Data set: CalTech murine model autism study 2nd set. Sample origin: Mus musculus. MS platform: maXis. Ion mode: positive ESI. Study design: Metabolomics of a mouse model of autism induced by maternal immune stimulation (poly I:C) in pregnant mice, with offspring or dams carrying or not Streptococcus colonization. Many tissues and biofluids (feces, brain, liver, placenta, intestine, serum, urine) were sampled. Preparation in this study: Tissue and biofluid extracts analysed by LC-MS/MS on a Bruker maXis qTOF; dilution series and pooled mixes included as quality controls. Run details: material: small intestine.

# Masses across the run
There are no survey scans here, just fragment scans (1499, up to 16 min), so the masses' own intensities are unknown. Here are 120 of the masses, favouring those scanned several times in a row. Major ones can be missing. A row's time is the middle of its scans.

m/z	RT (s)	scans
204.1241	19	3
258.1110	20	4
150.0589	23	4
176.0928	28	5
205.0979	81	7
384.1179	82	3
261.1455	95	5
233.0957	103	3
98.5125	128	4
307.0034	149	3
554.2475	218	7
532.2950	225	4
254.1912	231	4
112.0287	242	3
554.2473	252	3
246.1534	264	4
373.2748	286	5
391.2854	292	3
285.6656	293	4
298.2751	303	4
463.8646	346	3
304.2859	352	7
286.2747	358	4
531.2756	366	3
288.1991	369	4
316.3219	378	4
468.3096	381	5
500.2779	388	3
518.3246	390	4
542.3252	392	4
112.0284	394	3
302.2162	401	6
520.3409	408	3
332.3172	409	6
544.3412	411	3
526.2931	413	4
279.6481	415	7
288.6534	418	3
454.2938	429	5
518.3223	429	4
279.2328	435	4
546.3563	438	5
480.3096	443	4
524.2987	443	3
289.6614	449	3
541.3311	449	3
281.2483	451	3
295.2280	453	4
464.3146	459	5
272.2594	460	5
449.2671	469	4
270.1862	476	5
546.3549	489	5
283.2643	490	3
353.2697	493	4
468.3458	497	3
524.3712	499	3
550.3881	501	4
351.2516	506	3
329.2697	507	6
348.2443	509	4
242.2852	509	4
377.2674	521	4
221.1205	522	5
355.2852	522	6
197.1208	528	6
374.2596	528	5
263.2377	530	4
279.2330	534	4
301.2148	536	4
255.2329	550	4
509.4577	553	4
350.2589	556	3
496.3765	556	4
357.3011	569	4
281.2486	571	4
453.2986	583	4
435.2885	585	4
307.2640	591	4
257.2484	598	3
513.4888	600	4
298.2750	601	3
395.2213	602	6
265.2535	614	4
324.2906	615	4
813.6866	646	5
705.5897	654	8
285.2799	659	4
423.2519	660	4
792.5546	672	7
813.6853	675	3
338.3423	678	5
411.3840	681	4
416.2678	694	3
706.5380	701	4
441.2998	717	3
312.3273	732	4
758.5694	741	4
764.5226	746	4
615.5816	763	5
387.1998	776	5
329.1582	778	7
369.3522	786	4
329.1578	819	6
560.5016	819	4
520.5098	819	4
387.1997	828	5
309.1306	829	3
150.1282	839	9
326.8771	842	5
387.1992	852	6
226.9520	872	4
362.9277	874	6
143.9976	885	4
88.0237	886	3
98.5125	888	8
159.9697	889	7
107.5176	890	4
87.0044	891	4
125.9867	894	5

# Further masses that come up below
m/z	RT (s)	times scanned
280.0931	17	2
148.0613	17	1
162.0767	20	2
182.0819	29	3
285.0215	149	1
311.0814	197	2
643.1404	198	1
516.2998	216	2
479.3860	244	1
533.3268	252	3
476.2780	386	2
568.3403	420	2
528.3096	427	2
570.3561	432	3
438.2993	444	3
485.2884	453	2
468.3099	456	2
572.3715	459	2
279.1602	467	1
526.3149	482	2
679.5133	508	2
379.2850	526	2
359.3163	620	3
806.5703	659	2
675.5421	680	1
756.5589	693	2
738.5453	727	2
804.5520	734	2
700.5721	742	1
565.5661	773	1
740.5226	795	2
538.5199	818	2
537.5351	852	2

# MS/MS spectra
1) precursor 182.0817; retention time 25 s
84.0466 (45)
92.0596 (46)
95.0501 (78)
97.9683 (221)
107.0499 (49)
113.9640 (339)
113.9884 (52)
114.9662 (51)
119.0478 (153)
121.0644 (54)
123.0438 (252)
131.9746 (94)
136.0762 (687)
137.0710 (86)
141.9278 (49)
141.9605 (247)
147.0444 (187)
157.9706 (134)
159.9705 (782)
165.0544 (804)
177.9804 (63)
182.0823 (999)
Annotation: C9H11NO3, seen as [M+H]+; assigned to Tyrosine, NC(Cc1ccc(O)cc1)C(=O)O.

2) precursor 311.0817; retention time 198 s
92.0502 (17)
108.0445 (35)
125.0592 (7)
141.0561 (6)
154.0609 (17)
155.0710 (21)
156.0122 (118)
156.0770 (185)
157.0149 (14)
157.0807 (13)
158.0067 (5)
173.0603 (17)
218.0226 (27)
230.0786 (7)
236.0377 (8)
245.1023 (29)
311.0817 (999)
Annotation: Sulfadimethoxine, COc1cc(NS(=O)(=O)c2ccc(N)cc2)nc(OC)n1 or a close isomer (C12H14N4O4S, [M+H]+). Likely class: Benzene and substituted derivatives.
Ranked candidates for C12H14N4O4S [M+H]+:
- Sulfadimethoxine, COc1cc(NS(=O)(=O)c2ccc(N)cc2)nc(OC)n1 (0.40)
- sulphamoprine, COc1cc(OC)nc(NS(=O)(=O)c2ccc(N)cc2)n1 (0.09)
- Sulfadoxine, COc1ncnc(NS(=O)(=O)c2ccc(N)cc2)c1OC (0.05)
- something else (0.46)
Fragment ions:
- 92.0502: C6H6N+
- 108.0445: C6H6NO+
- 154.0609: C6H8N3O2+ (C6H7NO2S lost)
- 155.0710: C8H11O3+ (C4H4N4OS lost)
- 156.0122: C6H6NO2S+ (C6H9N3O2 lost)
- 156.0770: C6H10N3O2+ (C6H5NO2S lost)
- 218.0226: C6H8N3O4S+ (C6H7N lost)
- 236.0377: C11H10NO3S+ (CH5N3O lost)
- 311.0817: precursor

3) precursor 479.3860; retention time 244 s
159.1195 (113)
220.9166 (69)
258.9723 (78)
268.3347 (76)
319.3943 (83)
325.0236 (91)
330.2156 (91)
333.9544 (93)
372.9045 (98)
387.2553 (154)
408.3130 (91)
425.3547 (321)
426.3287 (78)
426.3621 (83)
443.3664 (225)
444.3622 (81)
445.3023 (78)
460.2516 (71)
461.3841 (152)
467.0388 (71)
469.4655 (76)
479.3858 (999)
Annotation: [M+H]+ of C28H50N2O4; probably Putrescine-CA, CC(CCC(=O)NCCCCN)C1CCC2C3C(O)CC4CC(O)CCC4(C)C3CC(O)C12C or a near isomer.

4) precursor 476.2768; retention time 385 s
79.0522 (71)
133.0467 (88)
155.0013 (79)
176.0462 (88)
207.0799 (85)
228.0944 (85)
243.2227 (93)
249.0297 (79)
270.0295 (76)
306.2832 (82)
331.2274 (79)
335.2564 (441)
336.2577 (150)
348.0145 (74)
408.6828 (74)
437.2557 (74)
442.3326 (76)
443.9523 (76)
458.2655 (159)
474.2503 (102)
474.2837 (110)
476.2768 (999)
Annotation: Lipid: LPE 18:3 (C23H42NO7P, [M+H]+). The chain is known only by its carbons and double bonds.
Fragment ions:
- 176.0462: C10H8O3+•
- 331.2274: C21H31O3+
- 458.2655: C23H41NO6P+ (H2O lost)
- 476.2768: precursor

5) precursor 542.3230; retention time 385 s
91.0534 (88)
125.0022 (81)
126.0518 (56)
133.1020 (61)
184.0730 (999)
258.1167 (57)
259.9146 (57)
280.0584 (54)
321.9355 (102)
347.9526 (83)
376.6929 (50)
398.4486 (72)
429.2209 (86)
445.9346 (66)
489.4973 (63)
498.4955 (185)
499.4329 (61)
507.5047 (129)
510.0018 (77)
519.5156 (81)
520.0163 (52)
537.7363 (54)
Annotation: Lipid: LPC 20:5 (C28H48NO7P, [M+H]+). Double-bond position and branching are not determined.
Fragment ions:
- 133.1020: C10H13+
- 184.0730: C5H15NO4P+
- 280.0584: C9H15NO7P+
- 429.2209: C25H34O4P+

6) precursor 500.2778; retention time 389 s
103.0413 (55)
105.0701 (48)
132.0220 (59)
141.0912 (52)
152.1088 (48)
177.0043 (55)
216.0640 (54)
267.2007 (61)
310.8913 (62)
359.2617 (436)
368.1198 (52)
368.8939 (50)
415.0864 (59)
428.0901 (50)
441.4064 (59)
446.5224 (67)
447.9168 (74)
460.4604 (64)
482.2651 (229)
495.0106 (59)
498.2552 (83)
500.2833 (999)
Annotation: Level 3: LPE 20:5 | C25H42NO7P | [M+H]+.
Fragment ions:
- 103.0413: C7H5N+•
- 105.0701: C8H9+
- 141.0912: C8H13O2+
- 216.0640: C5H15NO6P+
- 500.2833: precursor

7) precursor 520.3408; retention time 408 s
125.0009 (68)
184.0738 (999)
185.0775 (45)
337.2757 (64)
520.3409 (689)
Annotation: Likely the lipid LPC 18:2 (C26H50NO7P, [M+H]+).
Fragment ions:
- 125.0009: C2H6O4P+
- 184.0738: C5H15NO4P+
- 337.2757: C21H37O3+ (C5H14NO4P lost)
- 520.3409: precursor

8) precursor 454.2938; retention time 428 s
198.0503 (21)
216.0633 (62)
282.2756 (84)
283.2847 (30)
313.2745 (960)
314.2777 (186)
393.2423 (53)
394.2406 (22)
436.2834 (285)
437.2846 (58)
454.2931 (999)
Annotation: Level 3: LPE 16:0 | C21H44NO7P | [M+H]+.
Fragment ions:
- 216.0633: C5H15NO6P+
- 313.2745: C19H37O3+ (C2H8NO4P lost)
- 393.2423: C19H38O6P+ (C2H7NO lost)
- 436.2834: C21H43NO6P+ (H2O lost)
- 454.2931: precursor

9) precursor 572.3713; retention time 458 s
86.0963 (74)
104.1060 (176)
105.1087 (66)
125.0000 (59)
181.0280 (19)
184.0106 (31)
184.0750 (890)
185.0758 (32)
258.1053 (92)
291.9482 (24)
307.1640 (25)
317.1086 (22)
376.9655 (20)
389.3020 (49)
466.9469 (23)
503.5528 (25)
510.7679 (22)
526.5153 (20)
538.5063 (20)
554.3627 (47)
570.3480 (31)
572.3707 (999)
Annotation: Level 3: LPC 22:4 | C30H54NO7P | [M+H]+. Double-bond position and branching are not determined.
Fragment ions:
- 86.0963: C5H12N+
- 125.0000: C2H6O4P+
- 554.3627: C30H53NO6P+ (H2O lost)
- 572.3707: precursor

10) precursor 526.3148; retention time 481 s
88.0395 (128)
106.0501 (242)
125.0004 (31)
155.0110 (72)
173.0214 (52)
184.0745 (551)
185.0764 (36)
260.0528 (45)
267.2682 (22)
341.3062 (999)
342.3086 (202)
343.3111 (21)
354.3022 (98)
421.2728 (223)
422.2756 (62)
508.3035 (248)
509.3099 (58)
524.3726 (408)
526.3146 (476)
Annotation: [M+H]+ of LPS 18:0, C24H48NO9P.
Fragment ions:
- 88.0395: C3H6NO2+
- 106.0501: C3H8NO3+
- 155.0110: C3H8O5P+
- 173.0214: C3H10O6P+
- 184.0745: C5H15NO4P+
- 260.0528: C6H15NO8P+
- 341.3062: C21H41O3+ (C3H8NO6P lost)
- 354.3022: C21H40NO3+ (C3H9O6P lost)
- 421.2728: C21H42O6P+ (C3H7NO3 lost)
- 508.3035: C24H47NO8P+ (H2O lost)
- 526.3146: precursor

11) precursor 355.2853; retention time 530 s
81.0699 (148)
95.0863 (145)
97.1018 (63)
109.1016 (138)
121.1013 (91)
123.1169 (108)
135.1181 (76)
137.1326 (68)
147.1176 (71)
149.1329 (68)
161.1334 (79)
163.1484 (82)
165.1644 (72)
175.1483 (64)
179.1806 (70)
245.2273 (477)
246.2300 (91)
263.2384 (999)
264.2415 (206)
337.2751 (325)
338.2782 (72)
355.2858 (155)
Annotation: Lipid MG 18:2 (C21H38O4, [M+H]+), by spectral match.
Fragment ions:
- 81.0699: C6H9+
- 95.0863: C7H11+
- 97.1018: C7H13+
- 109.1016: C8H13+
- 121.1013: C9H13+
- 123.1169: C9H15+
- 135.1181: C10H15+
- 137.1326: C10H17+
- 147.1176: C11H15+
- 149.1329: C11H17+
- 161.1334: C12H17+
- 163.1484: C12H19+ (C9H20O4 lost)
- 165.1644: C12H21+ (C9H18O4 lost)
- 175.1483: C13H19+
- 179.1806: C13H23+ (C8H16O4 lost)
- 245.2273: C18H29+
- 263.2384: C18H31O+ (C3H8O3 lost)
- 337.2751: C21H37O3+ (H2O lost)
- 355.2858: precursor

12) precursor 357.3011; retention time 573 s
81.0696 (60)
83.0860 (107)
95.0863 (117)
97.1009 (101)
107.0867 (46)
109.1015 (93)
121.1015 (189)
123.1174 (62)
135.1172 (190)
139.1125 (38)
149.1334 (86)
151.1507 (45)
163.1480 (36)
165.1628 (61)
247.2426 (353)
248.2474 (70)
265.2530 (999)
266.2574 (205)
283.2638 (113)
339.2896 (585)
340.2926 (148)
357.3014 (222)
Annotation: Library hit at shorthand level: MG 18:1 | C21H40O4 | [M+H]+. Class: monoacylglycerol.
Fragment ions:
- 81.0696: C6H9+
- 83.0860: C6H11+
- 95.0863: C7H11+
- 97.1009: C7H13+
- 107.0867: C8H11+
- 109.1015: C8H13+
- 121.1015: C9H13+
- 123.1174: C9H15+
- 135.1172: C10H15+
- 139.1125: C9H15O+
- 149.1334: C11H17+
- 163.1480: C12H19+
- 247.2426: C18H31+
- 265.2530: C18H33O+ (C3H8O3 lost)
- 283.2638: C18H35O2+ (C3H6O2 lost)
- 339.2896: C21H39O3+ (H2O lost)
- 357.3014: precursor

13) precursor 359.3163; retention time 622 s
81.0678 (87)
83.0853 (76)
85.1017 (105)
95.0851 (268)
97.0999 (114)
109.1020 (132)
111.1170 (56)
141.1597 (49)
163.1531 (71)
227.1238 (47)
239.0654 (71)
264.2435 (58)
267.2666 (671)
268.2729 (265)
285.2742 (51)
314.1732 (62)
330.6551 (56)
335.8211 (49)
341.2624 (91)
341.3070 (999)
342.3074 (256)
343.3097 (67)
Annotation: Likely the lipid MG 18:0 (C21H42O4, [M+H]+). This scan alone may not settle the call.
Fragment ions:
- 83.0853: C6H11+
- 85.1017: C6H13+
- 95.0851: C7H11+
- 109.1020: C8H13+
- 111.1170: C8H15+
- 341.3070: C21H41O3+ (H2O lost)

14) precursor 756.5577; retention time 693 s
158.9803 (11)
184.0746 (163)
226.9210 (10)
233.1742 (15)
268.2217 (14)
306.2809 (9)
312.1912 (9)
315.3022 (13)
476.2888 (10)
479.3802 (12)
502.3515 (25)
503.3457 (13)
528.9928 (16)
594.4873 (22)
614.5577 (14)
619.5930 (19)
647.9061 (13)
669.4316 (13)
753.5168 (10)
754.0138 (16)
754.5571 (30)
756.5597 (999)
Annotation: Fragments are those of a phosphatidylcholine. Mass fits PC 34:3, C42H78NO8P, as [M+H]+. Only the total of carbons and double bonds is known.
Fragment ions:
- 184.0746: C5H15NO4P+
- 233.1742: C12H25O4+
- 306.2809: C20H36NO+
- 502.3515: C23H53NO8P+
- 756.5597: precursor

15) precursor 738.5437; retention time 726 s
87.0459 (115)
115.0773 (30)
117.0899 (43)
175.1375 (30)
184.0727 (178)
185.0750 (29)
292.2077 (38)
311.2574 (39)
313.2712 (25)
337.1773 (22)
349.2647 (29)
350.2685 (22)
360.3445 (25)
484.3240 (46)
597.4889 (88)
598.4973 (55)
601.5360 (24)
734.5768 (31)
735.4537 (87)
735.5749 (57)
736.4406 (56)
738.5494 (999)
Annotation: [M+H]+ of PC O-34:5, C42H76NO7P (rule-based lipid annotation).
Fragment ions:
- 292.2077: C21H26N+
- 311.2574: C19H35O3+
- 337.1773: C15H30O6P+
- 350.2685: C21H36NO3+
- 598.4973: C35H69NO4P+ (C7H8O3 lost)
- 738.5494: precursor

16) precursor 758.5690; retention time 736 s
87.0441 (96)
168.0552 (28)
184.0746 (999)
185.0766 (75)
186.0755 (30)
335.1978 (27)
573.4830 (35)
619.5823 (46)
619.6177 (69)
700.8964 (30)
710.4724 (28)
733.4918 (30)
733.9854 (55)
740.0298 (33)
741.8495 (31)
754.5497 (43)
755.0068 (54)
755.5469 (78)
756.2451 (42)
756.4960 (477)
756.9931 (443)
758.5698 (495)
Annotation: [M+H]+ of PC 34:2, C42H80NO8P.
Fragment ions:
- 87.0441: C4H7O2+
- 184.0746: C5H15NO4P+
- 758.5698: precursor

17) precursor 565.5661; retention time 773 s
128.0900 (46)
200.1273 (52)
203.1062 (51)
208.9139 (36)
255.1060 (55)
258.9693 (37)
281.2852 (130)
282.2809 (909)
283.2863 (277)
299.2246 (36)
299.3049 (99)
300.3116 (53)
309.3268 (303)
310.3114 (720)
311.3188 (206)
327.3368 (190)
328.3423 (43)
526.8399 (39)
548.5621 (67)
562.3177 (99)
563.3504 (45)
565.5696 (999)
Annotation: [M+H]+ of C36H72N2O2; a weak lead is N-[2-(hexadecanoylamino)ethyl]octadecanamide, CCCCCCCCCCCCCCCCCC(=O)NCCNC(=O)CCCCCCCCCCCCCCC or something close to it.
Ranked candidates for C36H72N2O2 [M+H]+:
- N-[2-(hexadecanoylamino)ethyl]octadecanamide, CCCCCCCCCCCCCCCCCC(=O)NCCNC(=O)CCCCCCCCCCCCCCC (0.45)
- something else (0.55)
Fragment ions:
- 281.2852: C19H37O+
- 282.2809: C18H36NO+
- 309.3268: C20H41N2+
- 310.3114: C20H40NO+
- 327.3368: C20H43N2O+
- 565.5696: precursor

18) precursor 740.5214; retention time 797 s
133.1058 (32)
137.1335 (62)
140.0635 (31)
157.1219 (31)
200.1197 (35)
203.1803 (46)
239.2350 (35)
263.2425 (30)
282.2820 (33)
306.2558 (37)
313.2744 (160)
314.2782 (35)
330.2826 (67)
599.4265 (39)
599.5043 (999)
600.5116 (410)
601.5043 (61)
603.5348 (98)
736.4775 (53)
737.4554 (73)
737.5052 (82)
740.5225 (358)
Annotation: PE 36:4, C41H74NO8P, [M+H]+; phosphatidylethanolamine by its class-specific fragments.
Fragment ions:
- 137.1335: C10H17+
- 203.1803: C15H23+
- 313.2744: C19H37O3+
- 599.5043: C39H67O4+ (C2H8NO4P lost)
- 600.5116: C35H71NO4P+ (C6H4O4 lost)
- 603.5348: C39H71O4+ (C2H4NO4P lost)
- 740.5225: precursor

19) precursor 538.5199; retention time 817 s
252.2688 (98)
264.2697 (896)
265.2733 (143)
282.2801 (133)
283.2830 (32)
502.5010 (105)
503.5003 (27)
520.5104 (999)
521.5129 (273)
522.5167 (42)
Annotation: [M+H]+ of Cer 18:1;O2/16:0, C34H67NO3 (rule-based lipid annotation).
Fragment ions:
- 252.2688: C17H34N+
- 264.2697: C18H34N+
- 282.2801: C18H36NO+
- 502.5010: C34H64NO+ (2 H2O lost)
- 520.5104: C34H66NO2+ (H2O lost)

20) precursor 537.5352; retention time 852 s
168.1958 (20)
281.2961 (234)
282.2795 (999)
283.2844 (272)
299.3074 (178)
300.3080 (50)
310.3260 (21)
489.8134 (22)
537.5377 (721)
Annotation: [M+H]+ of C34H68N2O2; a weak lead is N-[2-(hexadecanoylamino)ethyl]hexadecanamide, CCCCCCCCCCCCCCCC(=O)NCCNC(=O)CCCCCCCCCCCCCCC or something close to it. Likely class: Fatty Acyls. This scan alone may not settle the call.
Fragment ions:
- 281.2961: C18H37N2+
- 282.2795: C18H36NO+
- 299.3074: C18H39N2O+
- 537.5377: precursor

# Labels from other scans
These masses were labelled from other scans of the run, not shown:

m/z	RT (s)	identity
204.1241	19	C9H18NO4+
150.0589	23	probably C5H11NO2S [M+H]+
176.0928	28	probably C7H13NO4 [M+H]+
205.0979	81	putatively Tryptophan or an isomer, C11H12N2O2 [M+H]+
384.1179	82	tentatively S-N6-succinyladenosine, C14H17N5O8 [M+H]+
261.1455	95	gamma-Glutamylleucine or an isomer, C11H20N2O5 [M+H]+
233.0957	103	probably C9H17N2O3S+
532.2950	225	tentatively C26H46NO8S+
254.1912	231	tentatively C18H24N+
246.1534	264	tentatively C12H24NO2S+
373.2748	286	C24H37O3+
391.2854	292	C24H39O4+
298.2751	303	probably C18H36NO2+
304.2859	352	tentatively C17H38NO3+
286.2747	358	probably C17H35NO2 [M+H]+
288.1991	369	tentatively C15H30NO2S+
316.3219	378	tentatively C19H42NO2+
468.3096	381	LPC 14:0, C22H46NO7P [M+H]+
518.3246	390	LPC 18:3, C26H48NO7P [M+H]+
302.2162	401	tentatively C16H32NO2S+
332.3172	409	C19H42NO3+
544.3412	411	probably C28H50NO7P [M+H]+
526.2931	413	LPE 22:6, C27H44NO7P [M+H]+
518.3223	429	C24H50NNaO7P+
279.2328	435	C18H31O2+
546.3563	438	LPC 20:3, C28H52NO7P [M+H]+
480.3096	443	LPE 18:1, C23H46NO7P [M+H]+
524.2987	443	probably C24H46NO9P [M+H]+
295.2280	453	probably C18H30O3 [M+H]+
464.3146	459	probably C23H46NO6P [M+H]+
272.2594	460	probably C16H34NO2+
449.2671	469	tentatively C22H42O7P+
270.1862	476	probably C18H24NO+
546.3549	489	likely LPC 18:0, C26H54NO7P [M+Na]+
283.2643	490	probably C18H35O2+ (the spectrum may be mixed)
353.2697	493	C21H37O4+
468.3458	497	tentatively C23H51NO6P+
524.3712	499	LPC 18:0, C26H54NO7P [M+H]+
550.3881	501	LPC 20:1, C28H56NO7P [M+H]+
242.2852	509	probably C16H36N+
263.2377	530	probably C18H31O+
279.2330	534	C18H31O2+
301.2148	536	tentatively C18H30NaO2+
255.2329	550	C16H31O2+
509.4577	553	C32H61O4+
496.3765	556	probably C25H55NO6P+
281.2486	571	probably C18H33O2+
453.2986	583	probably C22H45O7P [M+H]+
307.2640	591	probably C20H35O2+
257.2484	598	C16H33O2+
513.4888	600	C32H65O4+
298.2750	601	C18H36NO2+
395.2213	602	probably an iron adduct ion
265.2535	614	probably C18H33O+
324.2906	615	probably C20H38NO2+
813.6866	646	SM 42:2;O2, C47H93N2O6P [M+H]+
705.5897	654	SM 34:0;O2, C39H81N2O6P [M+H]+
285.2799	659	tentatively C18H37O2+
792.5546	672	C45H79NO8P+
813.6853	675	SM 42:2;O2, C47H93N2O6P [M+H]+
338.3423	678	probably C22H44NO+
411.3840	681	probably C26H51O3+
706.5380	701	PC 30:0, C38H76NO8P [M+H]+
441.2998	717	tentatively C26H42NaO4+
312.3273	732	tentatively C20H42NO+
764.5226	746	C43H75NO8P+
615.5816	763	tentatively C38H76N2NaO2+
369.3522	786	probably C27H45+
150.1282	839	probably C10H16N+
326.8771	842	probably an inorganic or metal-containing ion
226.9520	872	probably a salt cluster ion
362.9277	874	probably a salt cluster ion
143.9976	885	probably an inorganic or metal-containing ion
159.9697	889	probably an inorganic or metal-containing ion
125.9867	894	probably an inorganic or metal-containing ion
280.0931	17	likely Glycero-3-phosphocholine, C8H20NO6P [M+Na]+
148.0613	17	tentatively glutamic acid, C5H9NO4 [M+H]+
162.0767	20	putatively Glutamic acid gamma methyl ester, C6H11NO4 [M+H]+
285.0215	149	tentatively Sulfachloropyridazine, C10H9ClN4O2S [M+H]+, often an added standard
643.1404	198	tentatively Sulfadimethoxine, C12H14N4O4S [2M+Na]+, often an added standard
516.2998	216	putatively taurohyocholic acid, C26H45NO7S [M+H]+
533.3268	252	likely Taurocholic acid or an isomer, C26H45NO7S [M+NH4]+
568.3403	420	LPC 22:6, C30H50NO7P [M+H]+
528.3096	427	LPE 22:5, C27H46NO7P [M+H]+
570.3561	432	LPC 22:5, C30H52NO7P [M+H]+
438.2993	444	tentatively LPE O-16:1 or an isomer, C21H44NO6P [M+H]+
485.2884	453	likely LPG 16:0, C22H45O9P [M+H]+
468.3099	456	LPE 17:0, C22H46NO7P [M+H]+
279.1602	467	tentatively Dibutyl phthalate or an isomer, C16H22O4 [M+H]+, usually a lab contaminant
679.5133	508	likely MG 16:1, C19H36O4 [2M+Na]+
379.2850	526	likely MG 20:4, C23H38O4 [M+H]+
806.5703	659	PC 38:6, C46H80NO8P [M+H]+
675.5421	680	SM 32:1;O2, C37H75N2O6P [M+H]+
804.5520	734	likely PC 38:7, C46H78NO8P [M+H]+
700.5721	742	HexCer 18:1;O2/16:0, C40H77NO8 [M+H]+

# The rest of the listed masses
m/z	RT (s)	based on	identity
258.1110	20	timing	probably [M+H]+ of the molecule that gives 280.0931 (likely Glycero-3-phosphocholine)
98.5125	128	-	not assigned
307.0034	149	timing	probably [M+Na]+ of the molecule that gives 285.0215 (tentatively Sulfachloropyridazine), often an added standard
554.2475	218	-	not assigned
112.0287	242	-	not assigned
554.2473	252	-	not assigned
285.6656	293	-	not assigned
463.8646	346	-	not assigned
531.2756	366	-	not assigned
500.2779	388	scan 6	LPE 20:5, C25H42NO7P [M+H]+
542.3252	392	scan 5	LPC 20:5, C28H48NO7P [M+H]+
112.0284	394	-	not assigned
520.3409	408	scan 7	likely LPC 18:2, C26H50NO7P [M+H]+
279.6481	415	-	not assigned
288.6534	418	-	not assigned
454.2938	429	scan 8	LPE 16:0, C21H44NO7P [M+H]+
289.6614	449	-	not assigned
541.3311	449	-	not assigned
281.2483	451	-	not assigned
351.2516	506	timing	probably [M+Na]+ of the molecule that gives 679.5133 (likely MG 16:1)
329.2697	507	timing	probably [M+H]+ of the molecule that gives 679.5133 (likely MG 16:1)
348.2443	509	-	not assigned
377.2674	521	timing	probably [M+Na]+ of the molecule that gives 355.2852 (putatively MG 18:2)
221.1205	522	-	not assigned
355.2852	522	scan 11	putatively MG 18:2, C21H38O4 [M+H]+
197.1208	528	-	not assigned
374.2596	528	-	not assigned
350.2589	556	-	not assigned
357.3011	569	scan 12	putatively MG 18:1, C21H40O4 [M+H]+
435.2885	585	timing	probably [M+H-H2O]+ of the molecule that gives 453.2986 (C22H45O7P)
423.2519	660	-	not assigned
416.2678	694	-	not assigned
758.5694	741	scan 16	PC 34:2, C42H80NO8P [M+H]+
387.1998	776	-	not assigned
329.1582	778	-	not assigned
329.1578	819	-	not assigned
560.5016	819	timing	probably [M+Na]+ of the molecule that gives 538.5199 (Cer 18:1;O2/16:0)
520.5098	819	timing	probably [M+H-H2O]+ of the molecule that gives 538.5199 (Cer 18:1;O2/16:0)
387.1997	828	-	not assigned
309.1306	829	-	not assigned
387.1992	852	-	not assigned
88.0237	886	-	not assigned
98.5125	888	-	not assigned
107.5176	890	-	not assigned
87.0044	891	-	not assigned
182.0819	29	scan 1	likely Tyrosine, C9H11NO3 [M+H]+
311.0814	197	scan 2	Sulfadimethoxine or an isomer, C12H14N4O4S [M+H]+, often an added standard
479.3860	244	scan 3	likely Putrescine-CA or an isomer, C28H50N2O4 [M+H]+
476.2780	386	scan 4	LPE 18:3, C23H42NO7P [M+H]+
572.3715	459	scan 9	LPC 22:4, C30H54NO7P [M+H]+
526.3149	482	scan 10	LPS 18:0, C24H48NO9P [M+H]+
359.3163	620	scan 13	likely MG 18:0, C21H42O4 [M+H]+
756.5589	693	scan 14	PC 34:3, C42H78NO8P [M+H]+
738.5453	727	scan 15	PC O-34:5, C42H76NO7P [M+H]+
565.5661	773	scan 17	tentatively N-[2-(hexadecanoylamino)ethyl]octadecanamide or an isomer, C36H72N2O2 [M+H]+, usually a lab contaminant
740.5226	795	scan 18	PE 36:4, C41H74NO8P [M+H]+
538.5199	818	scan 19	Cer 18:1;O2/16:0, C34H67NO3 [M+H]+
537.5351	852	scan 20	tentatively N-[2-(hexadecanoylamino)ethyl]hexadecanamide or an isomer, C34H68N2O2 [M+H]+, usually a lab contaminant

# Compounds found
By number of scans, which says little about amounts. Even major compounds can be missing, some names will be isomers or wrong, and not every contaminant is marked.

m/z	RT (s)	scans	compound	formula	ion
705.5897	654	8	SM 34:0;O2	C39H81N2O6P	[M+H]+
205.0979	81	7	putatively Tryptophan or an isomer	C11H12N2O2	[M+H]+
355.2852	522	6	putatively MG 18:2	C21H38O4	[M+H]+
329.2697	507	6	likely MG 16:1	C19H36O4	probably [M+H]+
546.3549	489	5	likely LPC 18:0	C26H54NO7P	[M+Na]+
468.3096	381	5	LPC 14:0	C22H46NO7P	[M+H]+
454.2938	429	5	LPE 16:0	C21H44NO7P	[M+H]+
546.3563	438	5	LPC 20:3	C28H52NO7P	[M+H]+
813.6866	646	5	SM 42:2;O2	C47H93N2O6P	[M+H]+
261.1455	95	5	gamma-Glutamylleucine or an isomer	C11H20N2O5	[M+H]+
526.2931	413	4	LPE 22:6	C27H44NO7P	[M+H]+
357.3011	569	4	putatively MG 18:1	C21H40O4	[M+H]+
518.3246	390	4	LPC 18:3	C26H48NO7P	[M+H]+
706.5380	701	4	PC 30:0	C38H76NO8P	[M+H]+
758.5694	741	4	PC 34:2	C42H80NO8P	[M+H]+
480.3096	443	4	LPE 18:1	C23H46NO7P	[M+H]+
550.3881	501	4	LPC 20:1	C28H56NO7P	[M+H]+
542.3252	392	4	LPC 20:5	C28H48NO7P	[M+H]+
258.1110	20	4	likely Glycero-3-phosphocholine	C8H20NO6P	probably [M+H]+
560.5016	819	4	Cer 18:1;O2/16:0	C34H67NO3	probably [M+Na]+
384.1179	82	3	tentatively S-N6-succinyladenosine	C14H17N5O8	[M+H]+
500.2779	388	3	LPE 20:5	C25H42NO7P	[M+H]+
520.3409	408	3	likely LPC 18:2	C26H50NO7P	[M+H]+
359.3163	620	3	likely MG 18:0	C21H42O4	[M+H]+
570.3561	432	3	LPC 22:5	C30H52NO7P	[M+H]+
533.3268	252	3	likely Taurocholic acid or an isomer	C26H45NO7S	[M+NH4]+
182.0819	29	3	likely Tyrosine	C9H11NO3	[M+H]+
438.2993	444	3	tentatively LPE O-16:1 or an isomer	C21H44NO6P	[M+H]+
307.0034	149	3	tentatively Sulfachloropyridazine, often an added standard	C10H9ClN4O2S	probably [M+Na]+
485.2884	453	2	likely LPG 16:0	C22H45O9P	[M+H]+
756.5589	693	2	PC 34:3	C42H78NO8P	[M+H]+
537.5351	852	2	tentatively N-[2-(hexadecanoylamino)ethyl]hexadecanamide or an isomer, usually a lab contaminant	C34H68N2O2	[M+H]+
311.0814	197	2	Sulfadimethoxine or an isomer, often an added standard	C12H14N4O4S	[M+H]+
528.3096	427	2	LPE 22:5	C27H46NO7P	[M+H]+
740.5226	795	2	PE 36:4	C41H74NO8P	[M+H]+
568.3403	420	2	LPC 22:6	C30H50NO7P	[M+H]+
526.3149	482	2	LPS 18:0	C24H48NO9P	[M+H]+
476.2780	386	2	LPE 18:3	C23H42NO7P	[M+H]+
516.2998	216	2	putatively taurohyocholic acid	C26H45NO7S	[M+H]+
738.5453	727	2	PC O-34:5	C42H76NO7P	[M+H]+
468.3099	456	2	LPE 17:0	C22H46NO7P	[M+H]+
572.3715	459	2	LPC 22:4	C30H54NO7P	[M+H]+
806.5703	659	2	PC 38:6	C46H80NO8P	[M+H]+
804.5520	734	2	likely PC 38:7	C46H78NO8P	[M+H]+
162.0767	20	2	putatively Glutamic acid gamma methyl ester	C6H11NO4	[M+H]+
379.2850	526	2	likely MG 20:4	C23H38O4	[M+H]+
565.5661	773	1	tentatively N-[2-(hexadecanoylamino)ethyl]octadecanamide or an isomer, usually a lab contaminant	C36H72N2O2	[M+H]+
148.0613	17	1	tentatively glutamic acid	C5H9NO4	[M+H]+
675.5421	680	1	SM 32:1;O2	C37H75N2O6P	[M+H]+
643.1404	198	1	tentatively Sulfadimethoxine, often an added standard	C12H14N4O4S	[2M+Na]+
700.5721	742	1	HexCer 18:1;O2/16:0	C40H77NO8	[M+H]+
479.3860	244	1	likely Putrescine-CA or an isomer	C28H50N2O4	[M+H]+
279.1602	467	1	tentatively Dibutyl phthalate or an isomer, usually a lab contaminant	C16H22O4	[M+H]+